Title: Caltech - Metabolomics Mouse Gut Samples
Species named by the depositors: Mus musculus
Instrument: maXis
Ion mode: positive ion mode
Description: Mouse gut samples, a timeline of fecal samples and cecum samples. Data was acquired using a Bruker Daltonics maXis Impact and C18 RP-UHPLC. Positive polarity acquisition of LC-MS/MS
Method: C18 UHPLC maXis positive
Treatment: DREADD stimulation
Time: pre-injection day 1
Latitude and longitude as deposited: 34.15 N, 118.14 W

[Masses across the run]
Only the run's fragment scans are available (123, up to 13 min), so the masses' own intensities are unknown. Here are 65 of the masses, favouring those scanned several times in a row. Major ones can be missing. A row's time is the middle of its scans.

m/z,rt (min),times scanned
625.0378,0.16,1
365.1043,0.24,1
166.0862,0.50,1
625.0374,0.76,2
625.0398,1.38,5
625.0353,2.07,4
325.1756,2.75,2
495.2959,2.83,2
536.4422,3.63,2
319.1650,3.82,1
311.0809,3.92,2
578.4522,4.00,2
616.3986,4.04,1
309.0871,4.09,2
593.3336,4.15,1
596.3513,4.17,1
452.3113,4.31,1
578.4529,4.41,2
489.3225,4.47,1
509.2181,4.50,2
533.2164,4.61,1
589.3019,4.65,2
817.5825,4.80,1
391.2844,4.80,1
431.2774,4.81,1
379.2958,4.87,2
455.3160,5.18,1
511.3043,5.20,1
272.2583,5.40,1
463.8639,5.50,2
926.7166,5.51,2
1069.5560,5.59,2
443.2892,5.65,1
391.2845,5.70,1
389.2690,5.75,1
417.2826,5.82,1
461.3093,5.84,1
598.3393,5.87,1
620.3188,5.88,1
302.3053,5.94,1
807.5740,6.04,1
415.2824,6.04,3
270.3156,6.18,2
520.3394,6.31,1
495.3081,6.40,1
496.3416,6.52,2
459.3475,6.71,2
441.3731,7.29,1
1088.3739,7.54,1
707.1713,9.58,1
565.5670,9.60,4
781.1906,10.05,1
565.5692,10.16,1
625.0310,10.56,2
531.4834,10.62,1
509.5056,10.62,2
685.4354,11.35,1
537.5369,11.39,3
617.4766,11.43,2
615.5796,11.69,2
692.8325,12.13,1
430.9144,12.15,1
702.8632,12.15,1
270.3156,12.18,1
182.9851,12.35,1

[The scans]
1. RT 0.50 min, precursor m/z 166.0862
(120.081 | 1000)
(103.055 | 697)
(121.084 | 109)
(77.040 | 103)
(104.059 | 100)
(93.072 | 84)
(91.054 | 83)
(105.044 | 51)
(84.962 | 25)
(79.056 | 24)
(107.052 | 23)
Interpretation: [M+H]+ of Phenylalanine (C9H11NO2); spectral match. NC(Cc1ccccc1)C(=O)O A positional isomer or stereoisomer could give the same spectrum.
Peak assignments:
91.054: C7H7+ benzyl/tropylium
103.055: C8H7+ (loss of CH5NO2)
120.081: C8H10N+ phenylalanine immonium

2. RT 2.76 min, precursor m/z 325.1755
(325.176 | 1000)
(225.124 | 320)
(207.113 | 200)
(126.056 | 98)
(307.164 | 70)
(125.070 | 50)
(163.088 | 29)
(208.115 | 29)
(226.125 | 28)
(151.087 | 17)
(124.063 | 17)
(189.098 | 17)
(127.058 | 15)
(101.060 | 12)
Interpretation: Likely formula C16H24N2O5 ([M+H]+, ion C16H25N2O5+). This scan alone may not settle the call.
Chance of each structure for C16H24N2O5 [M+H]+:
Z-DAP(BOC)-OL, CC(C)(C)OC(=O)NCC(CO)NC(=O)OCc1ccccc1: 0.09
CC(C)(C)OC(=O)NC(CO)CNC(=O)OCc1ccccc1: 0.06
not listed: 0.85
Peak assignments:
125.070: C6H9N2O+
126.056: C6H8NO2+
151.087: C8H11N2O+
163.088: C9H11N2O+
207.113: C11H15N2O2+
225.124: C11H17N2O3+
307.164: C16H23N2O4+ (loss of H2O)
325.176: C16H25N2O5+ precursor

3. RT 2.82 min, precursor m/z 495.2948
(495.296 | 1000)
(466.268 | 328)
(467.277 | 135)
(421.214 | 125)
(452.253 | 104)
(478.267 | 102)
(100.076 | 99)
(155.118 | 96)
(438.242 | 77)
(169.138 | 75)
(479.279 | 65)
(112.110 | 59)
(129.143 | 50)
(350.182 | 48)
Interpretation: Likely formula C28H38N4O4 ([M+H]+, ion C28H39N4O4+).
Chance of each structure for C28H38N4O4 [M+H]+:
O=C1CC2NCCCNCCCCN(CCCN1)C(=O)CCc1ccc(O)c(c1)Oc1ccc2cc1 (in silico): 0.08
O=C1CC2NCCCNCCCCN(CCCN1)C(=O)C(Cc1ccc(O)cc1)c1cc2ccc1O (in silico): 0.03
not listed: 0.89
Peak assignments:
100.076: C5H10NO+
155.118: C8H15N2O+
421.214: C25H29N2O4+ (loss of C3H10N2)
452.253: C26H34N3O4+ (loss of C2H5N)
466.268: C27H36N3O4+ (loss of CH3N)
467.277: C27H37N3O4+•
479.279: C28H37N3O4+•
495.296: C28H39N4O4+ precursor

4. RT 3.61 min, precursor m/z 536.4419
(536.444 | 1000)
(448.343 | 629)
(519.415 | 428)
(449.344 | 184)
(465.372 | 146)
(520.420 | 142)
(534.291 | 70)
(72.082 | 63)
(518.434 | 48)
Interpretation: Likely formula C31H57N3O4 ([M+H]+, ion C31H58N3O4+).
Chance of each structure for C31H57N3O4 [M+H]+:
CC(CCC(=O)NCCCNCCCCN)C1CCC2C3C(O)C(O)C4CC(O)CCC4(C)C3CCC12C (in silico): 0.13
Spermidine-CA, CC(CCC(=O)NCCCNCCCCN)C1CCC2C3C(O)CC4CC(O)CCC4(C)C3CC(O)C12C (in silico): 0.03
not listed: 0.84
Peak assignments:
72.082: C4H10N+
448.343: C27H46NO4+ (loss of C4H12N2)
518.434: C31H56N3O3+ (loss of H2O)
519.415: C31H55N2O4+ (loss of NH3)
536.444: C31H58N3O4+ precursor

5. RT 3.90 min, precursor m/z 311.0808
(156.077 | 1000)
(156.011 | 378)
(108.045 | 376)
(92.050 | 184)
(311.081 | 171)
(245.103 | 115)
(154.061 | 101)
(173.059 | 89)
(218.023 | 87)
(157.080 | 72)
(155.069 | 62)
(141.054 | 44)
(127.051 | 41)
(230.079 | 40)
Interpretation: [M+H]+ of C12H14N4O4S, probably Sulfadimethoxine, COc1cc(NS(=O)(=O)c2ccc(N)cc2)nc(OC)n1.
Chance of each structure for C12H14N4O4S [M+H]+:
Sulfadimethoxine, COc1cc(NS(=O)(=O)c2ccc(N)cc2)nc(OC)n1: 0.79
sulphamoprine, COc1cc(OC)nc(NS(=O)(=O)c2ccc(N)cc2)n1: 0.09
Sulfadoxine, COc1ncnc(NS(=O)(=O)c2ccc(N)cc2)c1OC: 0.05
not listed: 0.07
Peak assignments:
92.050: C6H6N+ from *c1ccc(N)cc1
108.045: C6H6NO+
127.051: C5H7N2O2+
154.061: C6H8N3O2+ from *Nc1cc(OC)nc(OC)n1
156.011: C6H6NO2S+ from *S(=O)(=O)c1ccc(N)cc1
156.077: C6H10N3O2+ from *Nc1cc(OC)nc(OC)n1
218.023: C6H8N3O4S+ from *S(=O)(=O)Nc1cc(OC)nc(OC)n1
245.103: C12H13N4O2+ (loss of H2O2S)
311.081: C12H15N4O4S+ precursor

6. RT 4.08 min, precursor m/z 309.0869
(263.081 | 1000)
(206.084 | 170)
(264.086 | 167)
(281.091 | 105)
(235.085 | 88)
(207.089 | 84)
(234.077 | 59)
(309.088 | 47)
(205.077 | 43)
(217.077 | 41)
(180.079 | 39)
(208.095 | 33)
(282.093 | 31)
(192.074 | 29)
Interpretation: [M+H]+ of C17H12N2O4, probably Flazin, O=C(O)c1cc2c([nH]c3ccccc32)c(-c2ccc(CO)o2)n1.
Chance of each structure for C17H12N2O4 [M+H]+:
Flazin, O=C(O)c1cc2c([nH]c3ccccc32)c(-c2ccc(CO)o2)n1: 0.81
not listed: 0.19
Peak assignments:
205.077: C14H9N2+
206.084: C14H10N2+•
217.077: C15H9N2+ (loss of C2H4O4)
263.081: C16H11N2O2+ (loss of CH2O2)
281.091: C16H13N2O3+ (loss of CO)
309.088: C17H13N2O4+ precursor

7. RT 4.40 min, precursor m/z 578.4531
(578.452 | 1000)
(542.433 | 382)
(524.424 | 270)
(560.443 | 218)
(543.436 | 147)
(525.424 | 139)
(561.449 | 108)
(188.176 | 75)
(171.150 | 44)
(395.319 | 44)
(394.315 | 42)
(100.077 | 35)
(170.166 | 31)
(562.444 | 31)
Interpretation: Likely formula C33H59N3O5 ([M+H]+, ion C33H60N3O5+).
Chance of each structure for C33H59N3O5 [M+H]+:
CC(=O)NCCCCNCCCNC(=O)CCC(C)C1CCC2C3C(O)C(O)C4CC(O)CCC4(C)C3CCC12C: 0.19
N-acetyl-spermidine-CA, CC(=O)NCCCCNCCCNC(=O)CCC(C)C1CCC2C3C(O)CC4CC(O)CCC4(C)C3CC(O)C12C: 0.18
CC(=O)NCCCNCCCCNC(=O)CCC(C)C1CCC2C3C(O)CC4CC(O)CCC4(C)C3CC(O)C12C (in silico): 0.13
not listed: 0.50
Peak assignments:
170.166: C9H20N3+
171.150: C9H19N2O+
188.176: C9H22N3O+
395.319: C24H43O4+
524.424: C33H54N3O2+ (loss of 3 H2O)
525.424: C30H57N2O5+ (loss of C3H3N)
542.433: C33H56N3O3+ (loss of 2 H2O)
560.443: C33H58N3O4+ (loss of H2O)
561.449: C33H59N3O4+•
578.452: C33H60N3O5+ precursor

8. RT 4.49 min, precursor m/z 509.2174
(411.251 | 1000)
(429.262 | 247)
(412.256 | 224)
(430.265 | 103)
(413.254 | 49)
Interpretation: Likely formula C24H38O8S ([M+Na]+, ion C24H38NaO8S+).
Chance of each structure for C24H38O8S [M+Na]+:
CC(CCC(=O)O)C1CCC2C3C(O)CC4CC(OS(=O)(=O)O)CCC4(C)C3CC(=O)C12C (in silico): 0.13
CC(CCC(=O)O)C1CCC2C3C(OS(=O)(=O)O)CC4CC(=O)CCC4(C)C3CC(O)C12C: 0.13
CC(CCC(=O)O)C1CCC2C3C(=O)CC4CC(O)CCC4(C)C3CC(OS(=O)(=O)O)C12C (in silico): 0.03
not listed: 0.71
Peak assignments:
411.251: C24H36NaO4+ (loss of H2O4S)
429.262: C24H38NaO5+ (loss of SO3)

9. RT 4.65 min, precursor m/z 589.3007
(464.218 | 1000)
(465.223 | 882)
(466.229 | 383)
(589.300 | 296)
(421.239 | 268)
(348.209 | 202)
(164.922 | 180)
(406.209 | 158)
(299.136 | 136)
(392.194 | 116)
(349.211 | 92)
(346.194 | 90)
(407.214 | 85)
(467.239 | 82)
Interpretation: Likely formula C33H40N4O6 ([M+H]+, ion C33H41N4O6+).
Chance of each structure for C33H40N4O6 [M+H]+:
CC=C1C(=CC2=NC(=Cc3[nH]c(CC4NC(=O)C(CC)=C4C)c(C)c3CCC(=O)O)C(CCC(=O)O)=C2C)NC(=O)C1C (in silico): 0.13
not listed: 0.87
Peak assignments:
299.136: C12H19N4O5+
348.209: C22H26N3O+
392.194: C20H28N2O6+•
406.209: C21H30N2O6+•
407.214: C28H27N2O+
464.218: C26H30N3O5+
589.300: C33H41N4O6+ precursor

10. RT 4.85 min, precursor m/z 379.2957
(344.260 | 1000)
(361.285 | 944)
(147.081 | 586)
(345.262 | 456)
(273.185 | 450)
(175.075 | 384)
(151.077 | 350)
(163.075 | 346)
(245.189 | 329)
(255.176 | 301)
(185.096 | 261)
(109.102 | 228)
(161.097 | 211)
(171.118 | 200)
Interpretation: Likely formula C22H38N2O3 ([M+H]+, ion C22H39N2O3+).
Peak assignments:
109.102: C8H13+
147.081: C10H11O+
151.077: C9H11O2+
161.097: C11H13O+
163.075: C10H11O2+
171.118: C13H15+
175.075: C11H11O2+
185.096: C13H13O+
245.189: C17H25O+
344.260: C22H34NO2+ (loss of H2O + NH3)
361.285: C22H37N2O2+ (loss of H2O)

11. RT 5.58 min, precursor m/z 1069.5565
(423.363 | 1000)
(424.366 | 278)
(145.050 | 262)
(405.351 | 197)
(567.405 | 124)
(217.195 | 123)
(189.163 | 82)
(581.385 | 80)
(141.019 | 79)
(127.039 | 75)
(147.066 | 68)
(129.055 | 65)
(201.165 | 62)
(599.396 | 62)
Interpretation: [M+H]+ of C54H84O21; probably Soyasaponin bg, CC1=C(O)C(=O)CC(OC2CC(C)(C)CC3C4=CCC5C6(C)CCC(OC7OC(C(=O)O)C(O)C(O)C7OC7OC(CO)C(O)C(O)C7OC7OC(C)C(O)C(O)C7O)C(C)(CO)C6CCC5(C)C4(C)CCC23C)O1 or a near isomer.
Peak assignments:
127.039: C6H7O3+
129.055: C6H9O3+
141.019: C6H5O4+
145.050: C6H9O4+
147.066: C6H11O4+
189.163: C14H21+
201.165: C15H21+
217.195: C16H25+
405.351: C30H45+
423.363: C30H47O+
599.396: C36H55O7+

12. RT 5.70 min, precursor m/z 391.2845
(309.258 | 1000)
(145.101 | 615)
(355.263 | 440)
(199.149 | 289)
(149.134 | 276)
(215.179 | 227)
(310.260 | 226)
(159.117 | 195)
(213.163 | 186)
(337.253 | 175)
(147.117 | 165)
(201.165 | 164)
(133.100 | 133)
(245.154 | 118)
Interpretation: [M+H]+, C24H38O4, CC(CCC(=O)O)C1CCC2C3CCC4CC(O)CCC4(C)C3CC(=O)C12C, 12-Ketolithocholic acid [level 2] A positional isomer or stereoisomer could give the same spectrum.
Peak assignments:
133.100: C10H13+
145.101: C11H13+
147.117: C11H15+
149.134: C11H17+
159.117: C12H15+
199.149: C15H19+
201.165: C15H21+
213.163: C16H21+
215.179: C16H23+
245.154: C16H21O2+
309.258: C23H33+
337.253: C24H33O+ (loss of 3 H2O)
355.263: C24H35O2+ (loss of 2 H2O)

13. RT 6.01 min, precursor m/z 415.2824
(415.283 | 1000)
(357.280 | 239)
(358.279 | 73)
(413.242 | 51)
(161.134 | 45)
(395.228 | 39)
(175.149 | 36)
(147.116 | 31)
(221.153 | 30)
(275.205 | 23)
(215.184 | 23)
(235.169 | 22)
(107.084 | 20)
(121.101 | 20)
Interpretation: [M+Na]+ of C24H40O4: ChenoDeoxyCholic acid, CC(CCC(=O)O)C1CCC2C3C(O)CC4CC(O)CCC4(C)C3CCC12C, or an isomer much like it.
Peak assignments:
121.101: C9H13+
147.116: C11H15+
161.134: C12H17+
175.149: C13H19+
357.280: C24H37O2+
415.283: C24H40NaO4+ precursor

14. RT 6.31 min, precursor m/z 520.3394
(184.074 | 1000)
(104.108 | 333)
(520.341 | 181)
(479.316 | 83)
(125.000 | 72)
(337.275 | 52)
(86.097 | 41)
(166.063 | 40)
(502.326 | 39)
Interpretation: Fragments are those of a lysophosphatidylcholine. Mass fits LPC 18:2, C26H50NO7P, as [M+H]+.
Peak assignments:
86.097: C5H12N+
125.000: C2H6O4P+
184.074: C5H15NO4P+
337.275: C21H37O3+
479.316: C24H48O7P+ (loss of C2H3N)
520.341: C26H51NO7P+ precursor

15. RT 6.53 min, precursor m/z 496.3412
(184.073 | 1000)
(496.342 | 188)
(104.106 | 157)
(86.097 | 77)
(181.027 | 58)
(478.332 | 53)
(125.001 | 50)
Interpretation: lysophosphatidylcholine; LPC 16:0; C24H50NO7P; [M+H]+. Branching and the place of the chain on the backbone are not determined.
Peak assignments:
86.097: C5H12N+
104.106: C5H14NO+
181.027: C5H10O5P+
184.073: C5H15NO4P+
478.332: C24H49NO6P+ (loss of H2O)
496.342: C24H51NO7P+ precursor

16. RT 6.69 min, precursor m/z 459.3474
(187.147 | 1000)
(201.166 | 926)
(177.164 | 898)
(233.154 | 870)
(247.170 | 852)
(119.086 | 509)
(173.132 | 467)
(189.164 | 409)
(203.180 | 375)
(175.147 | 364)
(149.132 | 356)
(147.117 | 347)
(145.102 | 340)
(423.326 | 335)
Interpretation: Likely formula C29H46O4 ([M+H]+, ion C29H47O4+).
Peak assignments:
119.086: C9H11+
145.102: C11H13+
147.117: C11H15+
149.132: C11H17+
173.132: C13H17+
175.147: C13H19+
177.164: C13H21+
187.147: C14H19+
189.164: C14H21+
201.166: C15H21+
203.180: C15H23+
233.154: C15H21O2+
247.170: C16H23O2+
423.326: C29H43O2+ (loss of 2 H2O)

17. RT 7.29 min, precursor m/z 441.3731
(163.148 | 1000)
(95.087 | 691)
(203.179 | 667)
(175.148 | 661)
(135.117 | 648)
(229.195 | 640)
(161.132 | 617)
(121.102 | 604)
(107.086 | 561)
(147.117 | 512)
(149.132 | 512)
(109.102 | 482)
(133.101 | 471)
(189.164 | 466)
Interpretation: [M+H]+ of Soyaspongenol C (C30H48O2); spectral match. C1(O)CCC2(C)C(CCC3(C)C2CC=C2C4CC(C)(C)C=CC4(C)CCC23C)C1(C)CO.
Peak assignments:
95.087: C7H11+
107.086: C8H11+
109.102: C8H13+
121.102: C9H13+
133.101: C10H13+
135.117: C10H15+
147.117: C11H15+
149.132: C11H17+
161.132: C12H17+
163.148: C12H19+
175.148: C13H19+
189.164: C14H21+
203.179: C15H23+
229.195: C17H25+

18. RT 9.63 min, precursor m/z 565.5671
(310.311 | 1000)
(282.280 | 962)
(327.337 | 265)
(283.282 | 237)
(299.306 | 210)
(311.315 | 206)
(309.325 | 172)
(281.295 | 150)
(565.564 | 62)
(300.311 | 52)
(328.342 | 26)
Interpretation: [M+H]+ of C36H72N2O2; probably N-[2-(hexadecanoylamino)ethyl]octadecanamide, CCCCCCCCCCCCCCCCCC(=O)NCCNC(=O)CCCCCCCCCCCCCCC or a near isomer.
Peak assignments:
281.295: C18H37N2+
282.280: C18H36NO+
299.306: C18H39N2O+
309.325: C20H41N2+
310.311: C20H40NO+
327.337: C20H43N2O+
565.564: C36H73N2O2+ precursor

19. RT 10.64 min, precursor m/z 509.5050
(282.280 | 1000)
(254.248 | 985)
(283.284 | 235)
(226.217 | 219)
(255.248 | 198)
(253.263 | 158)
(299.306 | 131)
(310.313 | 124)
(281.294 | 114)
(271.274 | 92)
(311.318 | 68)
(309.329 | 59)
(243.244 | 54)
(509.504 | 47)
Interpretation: [M+H]+ of C32H64N2O2; a weak lead is N-[2-(tetradecanoylamino)ethyl]hexadecanamide, CCCCCCCCCCCCCCCC(=O)NCCNC(=O)CCCCCCCCCCCCC or something close to it.
Peak assignments:
226.217: C14H28NO+
243.244: C14H31N2O+
253.263: C16H33N2+
254.248: C16H32NO+
271.274: C16H35N2O+
281.294: C18H37N2+
282.280: C18H36NO+
299.306: C18H39N2O+
309.329: C20H41N2+
509.504: C32H65N2O2+ precursor

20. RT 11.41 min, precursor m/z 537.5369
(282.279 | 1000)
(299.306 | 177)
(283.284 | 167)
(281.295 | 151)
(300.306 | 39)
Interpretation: [M+H]+ of C34H68N2O2; a weak lead is N-[2-(hexadecanoylamino)ethyl]hexadecanamide, CCCCCCCCCCCCCCCC(=O)NCCNC(=O)CCCCCCCCCCCCCCC or something close to it.
Peak assignments:
281.295: C18H37N2+
282.279: C18H36NO+
299.306: C18H39N2O+

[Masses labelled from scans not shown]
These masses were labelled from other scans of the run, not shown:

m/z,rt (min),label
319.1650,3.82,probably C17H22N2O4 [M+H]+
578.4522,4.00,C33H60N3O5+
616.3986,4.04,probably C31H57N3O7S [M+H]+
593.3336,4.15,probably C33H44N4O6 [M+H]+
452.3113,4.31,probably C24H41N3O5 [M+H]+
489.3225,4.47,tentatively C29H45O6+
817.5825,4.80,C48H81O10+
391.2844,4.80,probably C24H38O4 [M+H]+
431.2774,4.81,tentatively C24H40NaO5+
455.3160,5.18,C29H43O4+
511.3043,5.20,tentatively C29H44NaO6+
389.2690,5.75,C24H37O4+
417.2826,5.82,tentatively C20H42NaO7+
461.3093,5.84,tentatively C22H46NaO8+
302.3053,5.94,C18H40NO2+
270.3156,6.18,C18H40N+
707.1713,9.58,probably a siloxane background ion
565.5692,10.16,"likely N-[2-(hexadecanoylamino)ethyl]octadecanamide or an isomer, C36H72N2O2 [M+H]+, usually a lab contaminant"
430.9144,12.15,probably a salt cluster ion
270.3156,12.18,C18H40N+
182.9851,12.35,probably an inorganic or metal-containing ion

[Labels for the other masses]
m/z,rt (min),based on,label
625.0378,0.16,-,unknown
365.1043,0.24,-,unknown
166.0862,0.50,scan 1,"putatively Phenylalanine, C9H11NO2 [M+H]+"
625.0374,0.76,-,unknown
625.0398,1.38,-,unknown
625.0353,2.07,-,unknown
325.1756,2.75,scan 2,probably C16H24N2O5 [M+H]+
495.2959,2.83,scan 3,probably C28H38N4O4 [M+H]+
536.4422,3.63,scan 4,probably C31H57N3O4 [M+H]+
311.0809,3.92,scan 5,"likely Sulfadimethoxine, C12H14N4O4S [M+H]+, often an added standard"
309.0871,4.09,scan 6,"likely Flazin, C17H12N2O4 [M+H]+"
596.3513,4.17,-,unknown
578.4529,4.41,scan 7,probably C33H59N3O5 [M+H]+
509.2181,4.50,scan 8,probably C24H38O8S [M+Na]+
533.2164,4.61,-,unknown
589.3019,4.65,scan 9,probably C33H40N4O6 [M+H]+
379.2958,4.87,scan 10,probably C22H38N2O3 [M+H]+
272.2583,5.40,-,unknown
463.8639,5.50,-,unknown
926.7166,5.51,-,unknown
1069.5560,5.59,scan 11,"likely Soyasaponin bg or an isomer, C54H84O21 [M+H]+"
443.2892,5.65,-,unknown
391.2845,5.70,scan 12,"putatively 12-Ketolithocholic acid, C24H38O4 [M+H]+"
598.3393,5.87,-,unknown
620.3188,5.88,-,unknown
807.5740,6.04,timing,probably [2M+Na]+ of the molecule that gives 415.2824 (ChenoDeoxyCholic acid or an isomer)
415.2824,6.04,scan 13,"ChenoDeoxyCholic acid or an isomer, C24H40O4 [M+Na]+"
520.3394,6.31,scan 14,"LPC 18:2, C26H50NO7P [M+H]+"
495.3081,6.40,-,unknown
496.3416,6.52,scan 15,"LPC 16:0, C24H50NO7P [M+H]+"
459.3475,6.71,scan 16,probably C29H46O4 [M+H]+
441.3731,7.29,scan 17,"putatively Soyaspongenol C, C30H48O2 [M+H]+"
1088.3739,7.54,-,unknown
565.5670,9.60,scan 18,"likely N-[2-(hexadecanoylamino)ethyl]octadecanamide or an isomer, C36H72N2O2 [M+H]+, usually a lab contaminant"
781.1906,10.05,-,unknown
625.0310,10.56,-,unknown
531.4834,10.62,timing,"probably [M+Na]+ of the molecule that gives 509.5056 (C32H64N2O2), usually a lab contaminant"
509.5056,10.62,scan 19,"tentatively N-[2-(tetradecanoylamino)ethyl]hexadecanamide or an isomer, C32H64N2O2 [M+H]+, usually a lab contaminant"
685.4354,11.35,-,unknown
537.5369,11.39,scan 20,"tentatively N-[2-(hexadecanoylamino)ethyl]hexadecanamide or an isomer, C34H68N2O2 [M+H]+, usually a lab contaminant"
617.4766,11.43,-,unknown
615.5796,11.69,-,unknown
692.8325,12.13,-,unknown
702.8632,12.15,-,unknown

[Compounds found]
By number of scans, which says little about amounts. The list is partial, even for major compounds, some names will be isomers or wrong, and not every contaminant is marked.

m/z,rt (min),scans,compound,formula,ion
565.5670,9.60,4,"likely N-[2-(hexadecanoylamino)ethyl]octadecanamide or an isomer, usually a lab contaminant",C36H72N2O2,[M+H]+
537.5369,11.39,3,"tentatively N-[2-(hexadecanoylamino)ethyl]hexadecanamide or an isomer, usually a lab contaminant",C34H68N2O2,[M+H]+
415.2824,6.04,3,ChenoDeoxyCholic acid or an isomer,C24H40O4,[M+Na]+
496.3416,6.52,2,LPC 16:0,C24H50NO7P,[M+H]+
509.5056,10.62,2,"tentatively N-[2-(tetradecanoylamino)ethyl]hexadecanamide or an isomer, usually a lab contaminant",C32H64N2O2,[M+H]+
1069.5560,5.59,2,likely Soyasaponin bg or an isomer,C54H84O21,[M+H]+
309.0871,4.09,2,likely Flazin,C17H12N2O4,[M+H]+
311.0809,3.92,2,"likely Sulfadimethoxine, often an added standard",C12H14N4O4S,[M+H]+
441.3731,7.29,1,putatively Soyaspongenol C,C30H48O2,[M+H]+
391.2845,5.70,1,putatively 12-Ketolithocholic acid,C24H38O4,[M+H]+
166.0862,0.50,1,putatively Phenylalanine,C9H11NO2,[M+H]+
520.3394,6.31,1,LPC 18:2,C26H50NO7P,[M+H]+